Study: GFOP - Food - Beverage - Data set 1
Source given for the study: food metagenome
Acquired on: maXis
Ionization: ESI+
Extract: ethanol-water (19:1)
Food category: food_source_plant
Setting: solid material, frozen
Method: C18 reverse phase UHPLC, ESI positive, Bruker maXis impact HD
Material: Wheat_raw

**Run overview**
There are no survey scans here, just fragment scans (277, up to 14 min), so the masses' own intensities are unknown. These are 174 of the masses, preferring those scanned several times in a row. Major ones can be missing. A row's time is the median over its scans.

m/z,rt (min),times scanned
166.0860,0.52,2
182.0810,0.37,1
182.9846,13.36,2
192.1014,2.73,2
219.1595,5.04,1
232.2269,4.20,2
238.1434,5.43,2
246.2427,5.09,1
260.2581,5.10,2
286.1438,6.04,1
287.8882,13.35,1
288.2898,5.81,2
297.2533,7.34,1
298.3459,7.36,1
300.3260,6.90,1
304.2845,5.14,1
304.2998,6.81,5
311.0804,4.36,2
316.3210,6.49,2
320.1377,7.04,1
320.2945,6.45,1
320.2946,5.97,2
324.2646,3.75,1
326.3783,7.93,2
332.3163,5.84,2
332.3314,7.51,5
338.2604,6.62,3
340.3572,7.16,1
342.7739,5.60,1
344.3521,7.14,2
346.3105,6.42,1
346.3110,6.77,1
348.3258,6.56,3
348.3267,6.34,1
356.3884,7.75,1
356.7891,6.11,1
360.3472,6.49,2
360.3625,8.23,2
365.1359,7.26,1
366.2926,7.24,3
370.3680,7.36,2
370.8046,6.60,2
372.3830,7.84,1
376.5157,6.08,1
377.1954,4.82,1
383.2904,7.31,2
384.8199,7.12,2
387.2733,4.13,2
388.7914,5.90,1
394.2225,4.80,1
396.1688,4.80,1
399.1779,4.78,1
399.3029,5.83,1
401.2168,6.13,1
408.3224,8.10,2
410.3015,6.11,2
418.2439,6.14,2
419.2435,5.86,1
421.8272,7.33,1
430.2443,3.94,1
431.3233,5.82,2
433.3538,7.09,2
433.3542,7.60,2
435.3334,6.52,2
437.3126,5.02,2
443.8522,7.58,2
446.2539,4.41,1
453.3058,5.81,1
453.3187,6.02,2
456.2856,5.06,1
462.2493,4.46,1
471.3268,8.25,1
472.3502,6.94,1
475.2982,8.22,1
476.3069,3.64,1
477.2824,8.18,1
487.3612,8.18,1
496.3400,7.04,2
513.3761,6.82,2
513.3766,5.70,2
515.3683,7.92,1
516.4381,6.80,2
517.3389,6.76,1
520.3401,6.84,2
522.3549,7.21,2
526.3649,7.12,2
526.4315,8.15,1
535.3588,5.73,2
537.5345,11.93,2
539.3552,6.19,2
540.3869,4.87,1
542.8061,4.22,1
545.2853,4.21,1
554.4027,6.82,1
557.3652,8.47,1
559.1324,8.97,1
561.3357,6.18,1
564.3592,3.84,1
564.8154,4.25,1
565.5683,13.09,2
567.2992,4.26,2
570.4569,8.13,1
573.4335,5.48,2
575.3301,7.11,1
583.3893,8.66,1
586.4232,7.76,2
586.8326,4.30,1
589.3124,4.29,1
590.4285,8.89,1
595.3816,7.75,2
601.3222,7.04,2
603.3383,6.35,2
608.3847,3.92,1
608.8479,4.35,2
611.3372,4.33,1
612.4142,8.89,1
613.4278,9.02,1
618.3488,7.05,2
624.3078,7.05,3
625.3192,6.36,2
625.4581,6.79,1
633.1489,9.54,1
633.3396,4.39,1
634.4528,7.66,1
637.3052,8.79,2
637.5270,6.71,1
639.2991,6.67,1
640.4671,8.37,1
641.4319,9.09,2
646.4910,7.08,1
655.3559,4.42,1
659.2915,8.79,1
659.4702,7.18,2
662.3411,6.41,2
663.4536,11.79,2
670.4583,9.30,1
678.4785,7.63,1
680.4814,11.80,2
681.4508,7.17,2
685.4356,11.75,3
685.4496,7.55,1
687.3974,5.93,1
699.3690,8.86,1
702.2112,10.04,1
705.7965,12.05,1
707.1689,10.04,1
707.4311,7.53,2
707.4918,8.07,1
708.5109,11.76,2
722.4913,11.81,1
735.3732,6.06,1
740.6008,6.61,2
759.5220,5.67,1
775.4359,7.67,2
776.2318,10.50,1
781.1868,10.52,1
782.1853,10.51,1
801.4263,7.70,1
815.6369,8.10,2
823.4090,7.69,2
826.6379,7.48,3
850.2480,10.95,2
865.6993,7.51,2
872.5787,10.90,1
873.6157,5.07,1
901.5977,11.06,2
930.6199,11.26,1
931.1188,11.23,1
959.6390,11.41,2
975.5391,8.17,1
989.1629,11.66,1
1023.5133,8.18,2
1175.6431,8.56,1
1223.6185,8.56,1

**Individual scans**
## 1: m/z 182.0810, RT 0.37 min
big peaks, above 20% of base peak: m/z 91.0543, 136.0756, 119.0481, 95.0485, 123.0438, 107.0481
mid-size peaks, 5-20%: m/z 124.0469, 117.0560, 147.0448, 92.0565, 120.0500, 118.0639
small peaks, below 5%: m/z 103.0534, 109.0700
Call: Level 2: Tyrosine | C9H11NO3 | [M+H]+ | NC(Cc1ccc(O)cc1)C(=O)O Could also be 3-Hydroxyphenylalanine (NC(Cc1cccc(O)c1)C(=O)O). Belongs to Organic acids and derivatives > Carboxylic acids and derivatives.
Annotated peaks:
- 91.0543 C7H7+ (C2H5NO3 lost)
- 95.0485 C6H7O+ (C3H5NO2 lost)
- 107.0481 C7H7O+ (C2H5NO2 lost)
- 119.0481 C8H7O+ (CH5NO2 lost)
- 123.0438 C7H7O2+ (C2H5NO lost)
- 136.0756 C8H10NO+ (CH2O2 lost)

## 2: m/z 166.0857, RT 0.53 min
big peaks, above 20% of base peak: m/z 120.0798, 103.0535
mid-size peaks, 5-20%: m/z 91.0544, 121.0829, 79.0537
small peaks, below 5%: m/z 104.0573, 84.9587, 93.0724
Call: [M+H]+, C9H11NO2, c1cccc(CC(N)C(=O)O)c1, Phenylalanine [level 2]. Compound class: Carboxylic acids and derivatives.
Annotated peaks:
- 79.0537 C6H7+ from *c1ccccc1
- 91.0544 C7H7+ benzyl/tropylium
- 103.0535 C8H7+ (CH5NO2 lost)
- 120.0798 C8H10N+ phenylalanine immonium

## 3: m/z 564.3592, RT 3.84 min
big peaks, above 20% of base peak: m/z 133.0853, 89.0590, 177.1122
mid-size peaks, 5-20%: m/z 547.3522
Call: Best structure, with high confidence: dodecaethylene glycol, OCCOCCOCCOCCOCCOCCOCCOCCOCCOCCOCCOCCO (C24H50O13, [M+NH4]+). (p = 0.95).
Candidates for C24H50O13 [M+NH4]+, with the chance of each:
- dodecaethylene glycol, OCCOCCOCCOCCOCCOCCOCCOCCOCCOCCOCCOCCO: 0.95
- other: 0.05
Annotated peaks:
- 89.0590 C4H9O2+ from *CCOCCO
- 133.0853 C6H13O3+ from *CCOCCOCCO
- 177.1122 C8H17O4+ from *CCOCCOCCOCCO

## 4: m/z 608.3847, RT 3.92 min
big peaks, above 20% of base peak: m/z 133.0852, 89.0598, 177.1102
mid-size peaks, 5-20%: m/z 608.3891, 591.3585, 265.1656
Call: Formula C26H54O14, ion [M+NH4]+. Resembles HO-PEG13-OH (OCCOCCOCCOCCOCCOCCOCCOCCOCCOCCOCCOCCOCCO) but not peak for peak; possibly an isomer.
Annotated peaks:
- 89.0598 C4H9O2+
- 133.0852 C6H13O3+
- 265.1656 C12H25O6+
- 608.3891 precursor

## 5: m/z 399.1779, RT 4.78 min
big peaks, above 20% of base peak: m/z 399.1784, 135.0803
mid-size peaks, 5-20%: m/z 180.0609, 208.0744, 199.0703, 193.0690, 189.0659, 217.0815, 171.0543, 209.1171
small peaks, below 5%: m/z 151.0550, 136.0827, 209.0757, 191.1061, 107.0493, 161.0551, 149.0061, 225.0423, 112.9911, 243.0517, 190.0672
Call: [M+Na]+ of C21H28O6, probably Bisphenol A bis(2,3-dihydroxypropyl) ether, CC(C)(c1ccc(OCC(O)CO)cc1)c1ccc(OCC(O)CO)cc1.

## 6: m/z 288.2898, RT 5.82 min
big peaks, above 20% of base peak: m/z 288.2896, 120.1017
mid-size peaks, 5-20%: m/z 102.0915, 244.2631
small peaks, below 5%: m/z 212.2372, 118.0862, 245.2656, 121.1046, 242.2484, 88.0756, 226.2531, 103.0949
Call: Tentatively dodecyl-bis(2-hydroxyethyl)-methylazanium, CCCCCCCCCCCC[N+](C)(CCO)CCO or a related isomer (C17H38NO2, [M]+). (p = 0.55). Class: Organonitrogen compounds.
Annotated peaks:
- 88.0756 C4H10NO+
- 102.0915 C5H12NO+ (C12H26O lost)
- 118.0862 C5H12NO2+ (C12H26 lost)
- 120.1017 C5H14NO2+ (C12H24 lost)
- 212.2372 C14H30N+ (C3H8O2 lost)
- 242.2484 C15H32NO+ (C2H6O lost)
- 244.2631 C15H34NO+ (C2H4O lost)
- 288.2896 precursor

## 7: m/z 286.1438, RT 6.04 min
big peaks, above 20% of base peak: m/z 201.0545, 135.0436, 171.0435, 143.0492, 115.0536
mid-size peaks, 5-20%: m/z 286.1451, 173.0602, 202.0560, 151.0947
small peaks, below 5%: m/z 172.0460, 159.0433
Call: Neutral formula C17H19NO3 ([M+H]+); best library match Piperine, SMILES O=C(C=CC=Cc1ccc2c(c1)OCO2)N1CCCCC1. Class: Alkaloids and derivatives.
Annotated peaks:
- 115.0536 C9H7+ (C8H13NO3 lost)
- 135.0436 C8H7O2+ (C9H13NO lost)
- 143.0492 C10H7O+ (C7H13NO2 lost)
- 159.0433 C10H7O2+ (C7H13NO lost)
- 171.0435 C11H7O2+ (C6H13NO lost)
- 173.0602 C11H9O2+ from *C=CC=Cc1ccc2c(c1)OCO2
- 201.0545 C12H9O3+ from *C(=O)C=CC=Cc1ccc2c(c1)OCO2
- 286.1451 precursor

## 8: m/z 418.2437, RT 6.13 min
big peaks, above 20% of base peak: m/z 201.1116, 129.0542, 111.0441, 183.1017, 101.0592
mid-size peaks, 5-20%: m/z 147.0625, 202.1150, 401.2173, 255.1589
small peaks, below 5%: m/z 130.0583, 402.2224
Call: [M+NH4]+ of C20H32O8. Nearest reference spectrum (AA-BD)2 cylic, O=C1CCCCC(=O)OCCCCOC(=O)CCCCC(=O)OCCCCO1; the fit is partial, so an isomer is as likely.
Annotated peaks:
- 101.0592 C5H9O2+
- 111.0441 C6H7O2+
- 129.0542 C6H9O3+
- 183.1017 C10H15O3+
- 201.1116 C10H17O4+
- 255.1589 C14H23O4+ (C6H13NO4 lost)
- 401.2173 C20H33O8+ (NH3 lost)

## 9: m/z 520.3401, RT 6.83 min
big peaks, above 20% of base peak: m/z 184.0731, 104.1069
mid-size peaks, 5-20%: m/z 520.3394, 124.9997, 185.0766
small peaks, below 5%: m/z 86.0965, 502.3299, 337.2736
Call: Level 3: LPC 18:2 | C26H50NO7P | [M+H]+.
Annotated peaks:
- 104.1069 C5H14NO+
- 124.9997 C2H6O4P+
- 184.0731 C5H15NO4P+
- 520.3394 precursor

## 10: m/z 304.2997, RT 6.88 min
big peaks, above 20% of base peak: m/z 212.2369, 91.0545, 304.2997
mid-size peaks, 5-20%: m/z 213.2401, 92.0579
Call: Benzododecinium, CCCCCCCCCCCC[N+](C)(C)Cc1ccccc1 or a close isomer (C21H38N, [M]+). (p = 0.97). Class: Benzene and substituted derivatives.
Annotated peaks:
- 91.0545 C7H7+
- 212.2369 C14H30N+ (C7H8 lost)
- 304.2997 precursor

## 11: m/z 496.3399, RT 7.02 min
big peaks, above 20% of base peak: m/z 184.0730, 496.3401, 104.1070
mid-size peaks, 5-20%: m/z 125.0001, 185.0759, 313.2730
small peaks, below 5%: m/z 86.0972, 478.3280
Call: Level 3: LPC 16:0 | C24H50NO7P | [M+H]+.
Annotated peaks:
- 86.0972 C5H12N+
- 104.1070 C5H14NO+
- 125.0001 C2H6O4P+
- 184.0730 C5H15NO4P+
- 313.2730 C19H37O3+ (C5H14NO4P lost)
- 478.3280 C24H49NO6P+ (H2O lost)
- 496.3401 precursor

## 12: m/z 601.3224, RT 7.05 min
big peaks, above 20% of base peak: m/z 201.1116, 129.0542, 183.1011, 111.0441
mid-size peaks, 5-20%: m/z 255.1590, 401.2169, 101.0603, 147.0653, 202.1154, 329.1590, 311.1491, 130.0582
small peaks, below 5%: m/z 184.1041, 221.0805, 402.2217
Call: [M+H]+ of C30H48O12, probably (AA-BD)3 cyclic, O=C1CCCCC(=O)OCCCCOC(=O)CCCCC(=O)OCCCCOC(=O)CCCCC(=O)OCCCCO1. (p = 0.81). Class: Carboxylic acids and derivatives.
Candidates for C30H48O12 [M+H]+, with the chance of each:
- (AA-BD)3 cyclic, O=C1CCCCC(=O)OCCCCOC(=O)CCCCC(=O)OCCCCOC(=O)CCCCC(=O)OCCCCO1: 0.81
- other: 0.19
Annotated peaks:
- 101.0603 C5H9O2+
- 111.0441 C6H7O2+
- 129.0542 C6H9O3+
- 147.0653 C6H11O4+
- 183.1011 C10H15O3+
- 201.1116 C10H17O4+
- 221.0805 C12H13O4+
- 255.1590 C14H23O4+
- 311.1491 C16H23O6+
- 329.1590 C16H25O7+
- 401.2169 C20H33O8+

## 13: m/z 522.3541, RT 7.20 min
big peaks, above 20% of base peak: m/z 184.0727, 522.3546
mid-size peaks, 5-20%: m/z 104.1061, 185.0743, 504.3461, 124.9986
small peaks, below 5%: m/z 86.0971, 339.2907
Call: Level 3: LPC 18:1 | C26H52NO7P | [M+H]+.
Annotated peaks:
- 104.1061 C5H14NO+
- 124.9986 C2H6O4P+
- 184.0727 C5H15NO4P+
- 504.3461 C26H51NO6P+ (H2O lost)
- 522.3546 precursor

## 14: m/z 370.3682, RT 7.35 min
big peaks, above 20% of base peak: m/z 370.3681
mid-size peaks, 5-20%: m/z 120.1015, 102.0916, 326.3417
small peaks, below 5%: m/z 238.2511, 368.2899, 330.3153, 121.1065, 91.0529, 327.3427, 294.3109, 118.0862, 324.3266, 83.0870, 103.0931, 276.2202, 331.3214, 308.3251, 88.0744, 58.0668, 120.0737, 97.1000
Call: Tentatively bis(2-hydroxyethyl)-methyl-[(Z)-octadec-9-enyl]azanium, CCCCCCCCC=CCCCCCCCC[N+](C)(CCO)CCO or a related isomer (C23H48NO2, [M]+). (p = 0.55).
Annotated peaks:
- 102.0916 C5H12NO+
- 118.0862 C5H12NO2+
- 120.1015 C5H14NO2+
- 238.2511 C16H32N+ (C7H16O2 lost)
- 324.3266 C21H42NO+ (C2H6O lost)
- 326.3417 C21H44NO+ (C2H4O lost)
- 370.3681 precursor

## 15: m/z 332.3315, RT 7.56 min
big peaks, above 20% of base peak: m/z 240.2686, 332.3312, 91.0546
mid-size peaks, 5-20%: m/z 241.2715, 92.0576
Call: Benzyl-dimethyl-tetradecylammonium, CCCCCCCCCCCCCC[N+](C)(C)Cc1ccccc1 or a close isomer (C23H42N, [M]+). (p = 0.97). Class: Benzene and substituted derivatives.
Annotated peaks:
- 91.0546 C7H7+
- 240.2686 C16H34N+ (C7H8 lost)
- 332.3312 precursor

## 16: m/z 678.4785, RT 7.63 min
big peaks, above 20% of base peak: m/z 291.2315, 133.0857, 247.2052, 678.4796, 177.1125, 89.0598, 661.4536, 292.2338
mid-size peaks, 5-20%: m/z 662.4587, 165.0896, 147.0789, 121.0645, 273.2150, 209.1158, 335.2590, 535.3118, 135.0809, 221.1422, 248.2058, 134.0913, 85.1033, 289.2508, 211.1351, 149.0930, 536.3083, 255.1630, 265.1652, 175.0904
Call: Tentatively CCCCCCCCCc1ccc(OCCOCCOCCOCCOCCOCCOCCOCCOCCOCCO)cc1 or a related isomer (C35H64O11, [M+NH4]+). (p = 0.51).
Candidates for C35H64O11 [M+NH4]+, with the chance of each:
- CCCCCCCCCc1ccc(OCCOCCOCCOCCOCCOCCOCCOCCOCCOCCO)cc1: 0.27
- CCCCCCC(C)(C)c1ccc(OCCOCCOCCOCCOCCOCCOCCOCCOCCOCCO)cc1: 0.16
- CC(C)CC(C)CC(C)c1ccc(OCCOCCOCCOCCOCCOCCOCCOCCOCCOCCO)cc1: 0.04
- other: 0.53
Annotated peaks:
- 89.0598 C4H9O2+
- 121.0645 C8H9O+
- 133.0857 C6H13O3+
- 135.0809 C9H11O+
- 177.1125 C8H17O4+
- 209.1158 C12H17O3+
- 247.2052 C17H27O+
- 265.1652 C12H25O6+
- 289.2508 C20H33O+
- 291.2315 C19H31O2+
- 335.2590 C21H35O3+
- 535.3118 C26H47O11+ (C9H21N lost)
- 536.3083 C25H46NO11+ (C10H22 lost)
- 661.4536 C35H65O11+ (NH3 lost)
- 678.4796 precursor

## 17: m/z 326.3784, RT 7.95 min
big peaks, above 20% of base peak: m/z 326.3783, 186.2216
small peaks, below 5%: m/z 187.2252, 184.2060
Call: Didecyl-dimethylammonium, CCCCCCCCCC[N+](C)(C)CCCCCCCCCC or a close isomer (C22H48N, [M]+). (p = 0.96). Class: Organonitrogen compounds.
Annotated peaks:
- 184.2060 C12H26N+ (C10H22 lost)
- 186.2216 C12H28N+ (C10H20 lost)
- 326.3783 precursor

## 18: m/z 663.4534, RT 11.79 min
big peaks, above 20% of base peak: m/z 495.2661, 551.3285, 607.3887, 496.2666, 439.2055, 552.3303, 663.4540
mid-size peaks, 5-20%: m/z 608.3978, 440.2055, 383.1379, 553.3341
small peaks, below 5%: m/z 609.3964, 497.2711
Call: Level 2: Tris(2,4-di-tert-butylphenyl)phosphate | C42H63O4P | [M+H]+ | CC(C)(C)c1ccc(OP(=O)(Oc2ccc(C(C)(C)C)cc2C(C)(C)C)Oc2ccc(C(C)(C)C)cc2C(C)(C)C)c(C(C)(C)C)c1. (Organic acids and derivatives > Organic phosphoric acids and derivatives).
Annotated peaks:
- 383.1379 C22H24O4P+
- 495.2661 C30H40O4P+ (C12H24 lost)
- 551.3285 C34H48O4P+ (C8H16 lost)
- 607.3887 C38H56O4P+ (C4H8 lost)
- 608.3978 C38H57O4P+•
- 663.4540 precursor

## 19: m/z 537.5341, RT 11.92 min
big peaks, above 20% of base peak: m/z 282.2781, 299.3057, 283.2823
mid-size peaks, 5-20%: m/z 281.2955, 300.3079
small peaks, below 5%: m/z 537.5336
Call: Tentatively N-[2-(hexadecanoylamino)ethyl]hexadecanamide, CCCCCCCCCCCCCCCC(=O)NCCNC(=O)CCCCCCCCCCCCCCC or a related isomer (C34H68N2O2, [M+H]+). (p = 0.68). Class: Fatty Acyls.
Annotated peaks:
- 281.2955 C18H37N2+
- 282.2781 C18H36NO+
- 299.3057 C18H39N2O+
- 537.5336 precursor

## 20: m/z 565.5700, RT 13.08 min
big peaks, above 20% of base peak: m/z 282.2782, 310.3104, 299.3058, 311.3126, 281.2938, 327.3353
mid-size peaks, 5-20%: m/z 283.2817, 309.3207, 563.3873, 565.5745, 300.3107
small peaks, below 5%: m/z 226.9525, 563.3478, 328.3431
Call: Tentatively N-[2-(hexadecanoylamino)ethyl]octadecanamide, CCCCCCCCCCCCCCCCCC(=O)NCCNC(=O)CCCCCCCCCCCCCCC or a related isomer (C36H72N2O2, [M+H]+). (p = 0.64). Class: Fatty Acyls.
Annotated peaks:
- 281.2938 C18H37N2+
- 282.2782 C18H36NO+
- 299.3058 C18H39N2O+
- 310.3104 C20H40NO+
- 327.3353 C20H43N2O+

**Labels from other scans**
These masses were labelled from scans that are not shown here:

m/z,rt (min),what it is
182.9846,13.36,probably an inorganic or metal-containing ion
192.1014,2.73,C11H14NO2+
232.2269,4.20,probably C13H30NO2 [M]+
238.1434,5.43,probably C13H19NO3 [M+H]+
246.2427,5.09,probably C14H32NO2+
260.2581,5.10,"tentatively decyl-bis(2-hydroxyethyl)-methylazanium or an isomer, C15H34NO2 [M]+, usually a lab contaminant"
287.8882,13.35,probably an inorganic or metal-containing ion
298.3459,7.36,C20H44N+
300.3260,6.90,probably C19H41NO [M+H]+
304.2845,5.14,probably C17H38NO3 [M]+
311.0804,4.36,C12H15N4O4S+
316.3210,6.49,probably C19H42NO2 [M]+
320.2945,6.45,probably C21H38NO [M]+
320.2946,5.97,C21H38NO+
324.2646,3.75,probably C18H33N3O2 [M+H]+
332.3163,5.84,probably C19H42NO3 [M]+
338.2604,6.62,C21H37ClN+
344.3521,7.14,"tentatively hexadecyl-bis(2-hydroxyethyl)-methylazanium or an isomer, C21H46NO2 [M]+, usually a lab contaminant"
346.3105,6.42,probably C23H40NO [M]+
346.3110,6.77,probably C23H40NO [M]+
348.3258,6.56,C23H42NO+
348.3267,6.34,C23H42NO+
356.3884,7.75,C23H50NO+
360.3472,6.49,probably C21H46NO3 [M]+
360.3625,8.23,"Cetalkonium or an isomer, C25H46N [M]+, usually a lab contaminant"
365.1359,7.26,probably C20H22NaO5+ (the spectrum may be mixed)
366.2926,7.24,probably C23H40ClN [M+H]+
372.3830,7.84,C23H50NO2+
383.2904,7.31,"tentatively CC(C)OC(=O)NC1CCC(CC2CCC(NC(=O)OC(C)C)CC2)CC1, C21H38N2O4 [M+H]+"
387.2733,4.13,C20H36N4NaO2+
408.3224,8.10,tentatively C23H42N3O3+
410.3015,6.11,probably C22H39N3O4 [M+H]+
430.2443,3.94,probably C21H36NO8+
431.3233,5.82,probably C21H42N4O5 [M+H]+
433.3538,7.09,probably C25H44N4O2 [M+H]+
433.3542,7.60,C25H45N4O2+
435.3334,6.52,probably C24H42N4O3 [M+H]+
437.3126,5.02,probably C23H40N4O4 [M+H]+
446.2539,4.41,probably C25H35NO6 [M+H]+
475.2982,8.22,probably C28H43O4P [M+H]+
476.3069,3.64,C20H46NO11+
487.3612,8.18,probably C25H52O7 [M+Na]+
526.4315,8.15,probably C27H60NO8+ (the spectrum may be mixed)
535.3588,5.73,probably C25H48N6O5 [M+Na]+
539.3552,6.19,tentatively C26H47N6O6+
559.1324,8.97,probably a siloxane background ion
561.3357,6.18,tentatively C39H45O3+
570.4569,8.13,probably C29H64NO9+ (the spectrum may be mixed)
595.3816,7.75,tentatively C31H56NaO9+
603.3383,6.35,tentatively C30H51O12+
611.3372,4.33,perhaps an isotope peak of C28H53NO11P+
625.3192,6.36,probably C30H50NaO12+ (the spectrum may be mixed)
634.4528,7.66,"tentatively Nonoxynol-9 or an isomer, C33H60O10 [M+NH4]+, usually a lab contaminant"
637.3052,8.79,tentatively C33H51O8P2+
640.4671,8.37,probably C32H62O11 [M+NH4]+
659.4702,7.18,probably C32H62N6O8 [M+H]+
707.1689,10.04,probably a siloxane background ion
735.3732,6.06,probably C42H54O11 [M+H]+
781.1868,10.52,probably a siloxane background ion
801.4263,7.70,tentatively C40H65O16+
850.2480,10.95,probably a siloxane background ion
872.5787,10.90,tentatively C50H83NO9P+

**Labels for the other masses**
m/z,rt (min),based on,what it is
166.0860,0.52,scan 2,"putatively Phenylalanine, C9H11NO2 [M+H]+"
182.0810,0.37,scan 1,"putatively Tyrosine or an isomer, C9H11NO3 [M+H]+"
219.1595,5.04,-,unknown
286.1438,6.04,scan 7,"putatively Piperine, C17H19NO3 [M+H]+"
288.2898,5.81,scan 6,"tentatively dodecyl-bis(2-hydroxyethyl)-methylazanium or an isomer, C17H38NO2 [M]+, usually a lab contaminant"
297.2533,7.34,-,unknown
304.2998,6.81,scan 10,"Benzododecinium or an isomer, C21H38N [M]+, usually a lab contaminant"
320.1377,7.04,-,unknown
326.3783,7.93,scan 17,"Didecyl-dimethylammonium or an isomer, C22H48N [M]+, usually a lab contaminant"
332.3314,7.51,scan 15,"Benzyl-dimethyl-tetradecylammonium or an isomer, C23H42N [M]+, usually a lab contaminant"
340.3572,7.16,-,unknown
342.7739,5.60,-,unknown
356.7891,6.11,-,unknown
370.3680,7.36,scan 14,"tentatively bis(2-hydroxyethyl)-methyl-[(Z)-octadec-9-enyl]azanium or an isomer, C23H48NO2 [M]+, usually a lab contaminant"
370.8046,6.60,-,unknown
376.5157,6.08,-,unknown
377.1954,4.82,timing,"probably [M+H]+ of the molecule that gives 399.1779 (likely Bisphenol A bis(2,3-dihydroxypropyl) ether), usually a lab contaminant"
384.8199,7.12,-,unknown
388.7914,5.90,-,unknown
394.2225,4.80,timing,"probably [M+NH4]+ of the molecule that gives 399.1779 (likely Bisphenol A bis(2,3-dihydroxypropyl) ether), usually a lab contaminant"
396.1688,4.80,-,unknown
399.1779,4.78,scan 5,"likely Bisphenol A bis(2,3-dihydroxypropyl) ether, C21H28O6 [M+Na]+, usually a lab contaminant"
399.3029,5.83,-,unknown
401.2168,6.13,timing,"probably [M+H]+ of the molecule that gives 418.2439 (tentatively (AA-BD)2 cylic or an isomer), usually a lab contaminant"
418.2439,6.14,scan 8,"tentatively (AA-BD)2 cylic or an isomer, C20H32O8 [M+NH4]+, usually a lab contaminant"
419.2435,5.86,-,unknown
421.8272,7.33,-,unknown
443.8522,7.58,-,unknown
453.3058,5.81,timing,probably [M+Na]+ of the molecule that gives 431.3233 (C21H42N4O5)
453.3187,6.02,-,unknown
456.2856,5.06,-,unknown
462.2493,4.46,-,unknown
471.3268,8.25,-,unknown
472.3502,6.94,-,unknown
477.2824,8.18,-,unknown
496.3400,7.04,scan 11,"LPC 16:0, C24H50NO7P [M+H]+"
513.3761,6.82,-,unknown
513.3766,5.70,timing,probably [M+H]+ of the molecule that gives 535.3588 (C25H48N6O5)
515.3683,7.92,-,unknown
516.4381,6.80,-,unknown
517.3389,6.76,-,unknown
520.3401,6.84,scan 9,"LPC 18:2, C26H50NO7P [M+H]+"
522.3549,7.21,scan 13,"LPC 18:1, C26H52NO7P [M+H]+"
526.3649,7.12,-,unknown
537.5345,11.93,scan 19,"tentatively N-[2-(hexadecanoylamino)ethyl]hexadecanamide or an isomer, C34H68N2O2 [M+H]+, usually a lab contaminant"
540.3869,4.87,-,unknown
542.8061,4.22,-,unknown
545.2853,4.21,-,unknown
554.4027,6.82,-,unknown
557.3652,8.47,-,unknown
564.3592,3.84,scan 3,"dodecaethylene glycol, C24H50O13 [M+NH4]+, usually a lab contaminant"
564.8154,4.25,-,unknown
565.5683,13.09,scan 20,"tentatively N-[2-(hexadecanoylamino)ethyl]octadecanamide or an isomer, C36H72N2O2 [M+H]+, usually a lab contaminant"
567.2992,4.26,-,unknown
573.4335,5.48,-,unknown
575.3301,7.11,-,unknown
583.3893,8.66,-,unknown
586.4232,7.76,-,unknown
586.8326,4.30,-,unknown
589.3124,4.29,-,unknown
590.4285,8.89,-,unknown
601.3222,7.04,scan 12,"likely (AA-BD)3 cyclic, C30H48O12 [M+H]+, usually a lab contaminant"
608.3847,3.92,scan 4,"tentatively HO-PEG13-OH or an isomer, C26H54O14 [M+NH4]+, usually a lab contaminant"
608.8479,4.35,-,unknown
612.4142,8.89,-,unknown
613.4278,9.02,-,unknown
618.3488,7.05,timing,"probably [M+NH4]+ of the molecule that gives 601.3222 (likely (AA-BD)3 cyclic), usually a lab contaminant"
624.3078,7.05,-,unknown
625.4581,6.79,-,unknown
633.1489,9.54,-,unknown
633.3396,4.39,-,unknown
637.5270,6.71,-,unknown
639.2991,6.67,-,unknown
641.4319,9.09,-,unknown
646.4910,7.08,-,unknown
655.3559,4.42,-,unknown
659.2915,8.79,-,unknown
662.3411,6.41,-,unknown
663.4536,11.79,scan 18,"putatively Tris(2,4-di-tert-butylphenyl)phosphate, C42H63O4P [M+H]+, usually a lab contaminant"
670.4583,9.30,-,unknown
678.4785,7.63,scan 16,"tentatively CCCCCCCCCc1ccc(OCCOCCOCCOCCOCCOCCOCCOCCOCCOCCO)cc1 or an isomer, C35H64O11 [M+NH4]+, usually a lab contaminant"
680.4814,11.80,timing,"probably [M+NH4]+ of the molecule that gives 663.4536 (putatively Tris(2,4-di-tert-butylphenyl)phosphate), usually a lab contaminant"
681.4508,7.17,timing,probably [M+Na]+ of the molecule that gives 659.4702 (C32H62N6O8)
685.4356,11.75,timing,"probably [M+Na]+ of the molecule that gives 663.4536 (putatively Tris(2,4-di-tert-butylphenyl)phosphate), usually a lab contaminant"
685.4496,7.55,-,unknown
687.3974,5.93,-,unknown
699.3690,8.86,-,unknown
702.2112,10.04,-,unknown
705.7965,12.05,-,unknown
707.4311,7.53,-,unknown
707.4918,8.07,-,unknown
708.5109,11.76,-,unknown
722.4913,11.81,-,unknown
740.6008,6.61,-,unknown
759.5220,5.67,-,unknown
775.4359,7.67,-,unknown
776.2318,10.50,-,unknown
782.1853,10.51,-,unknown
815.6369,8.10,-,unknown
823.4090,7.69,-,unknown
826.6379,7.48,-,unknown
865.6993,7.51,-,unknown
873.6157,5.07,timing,probably [2M+H]+ of the molecule that gives 437.3126 (C23H40N4O4)
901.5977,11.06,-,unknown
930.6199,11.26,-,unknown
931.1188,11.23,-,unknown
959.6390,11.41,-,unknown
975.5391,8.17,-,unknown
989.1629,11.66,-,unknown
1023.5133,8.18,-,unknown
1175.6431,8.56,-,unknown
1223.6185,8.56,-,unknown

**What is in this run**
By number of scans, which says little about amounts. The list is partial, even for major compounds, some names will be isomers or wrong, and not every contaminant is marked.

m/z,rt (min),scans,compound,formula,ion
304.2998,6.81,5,"Benzododecinium or an isomer, usually a lab contaminant",C21H38N,[M]+
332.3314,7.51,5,"Benzyl-dimethyl-tetradecylammonium or an isomer, usually a lab contaminant",C23H42N,[M]+
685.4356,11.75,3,"putatively Tris(2,4-di-tert-butylphenyl)phosphate, usually a lab contaminant",C42H63O4P,probably [M+Na]+
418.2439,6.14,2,"tentatively (AA-BD)2 cylic or an isomer, usually a lab contaminant",C20H32O8,[M+NH4]+
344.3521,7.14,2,"tentatively hexadecyl-bis(2-hydroxyethyl)-methylazanium or an isomer, usually a lab contaminant",C21H46NO2,[M]+
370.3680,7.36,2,"tentatively bis(2-hydroxyethyl)-methyl-[(Z)-octadec-9-enyl]azanium or an isomer, usually a lab contaminant",C23H48NO2,[M]+
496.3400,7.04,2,LPC 16:0,C24H50NO7P,[M+H]+
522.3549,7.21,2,LPC 18:1,C26H52NO7P,[M+H]+
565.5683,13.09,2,"tentatively N-[2-(hexadecanoylamino)ethyl]octadecanamide or an isomer, usually a lab contaminant",C36H72N2O2,[M+H]+
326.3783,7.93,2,"Didecyl-dimethylammonium or an isomer, usually a lab contaminant",C22H48N,[M]+
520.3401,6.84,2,LPC 18:2,C26H50NO7P,[M+H]+
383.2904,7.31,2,tentatively CC(C)OC(=O)NC1CCC(CC2CCC(NC(=O)OC(C)C)CC2)CC1,C21H38N2O4,[M+H]+
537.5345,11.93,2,"tentatively N-[2-(hexadecanoylamino)ethyl]hexadecanamide or an isomer, usually a lab contaminant",C34H68N2O2,[M+H]+
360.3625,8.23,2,"Cetalkonium or an isomer, usually a lab contaminant",C25H46N,[M]+
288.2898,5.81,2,"tentatively dodecyl-bis(2-hydroxyethyl)-methylazanium or an isomer, usually a lab contaminant",C17H38NO2,[M]+
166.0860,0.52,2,putatively Phenylalanine,C9H11NO2,[M+H]+
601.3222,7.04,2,"likely (AA-BD)3 cyclic, usually a lab contaminant",C30H48O12,[M+H]+
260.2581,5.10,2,"tentatively decyl-bis(2-hydroxyethyl)-methylazanium or an isomer, usually a lab contaminant",C15H34NO2,[M]+
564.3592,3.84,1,"dodecaethylene glycol, usually a lab contaminant",C24H50O13,[M+NH4]+
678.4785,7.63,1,"tentatively CCCCCCCCCc1ccc(OCCOCCOCCOCCOCCOCCOCCOCCOCCOCCO)cc1 or an isomer, usually a lab contaminant",C35H64O11,[M+NH4]+
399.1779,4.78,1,"likely Bisphenol A bis(2,3-dihydroxypropyl) ether, usually a lab contaminant",C21H28O6,[M+Na]+
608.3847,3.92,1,"tentatively HO-PEG13-OH or an isomer, usually a lab contaminant",C26H54O14,[M+NH4]+
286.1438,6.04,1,putatively Piperine,C17H19NO3,[M+H]+
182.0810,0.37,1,putatively Tyrosine or an isomer,C9H11NO3,[M+H]+
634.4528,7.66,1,"tentatively Nonoxynol-9 or an isomer, usually a lab contaminant",C33H60O10,[M+NH4]+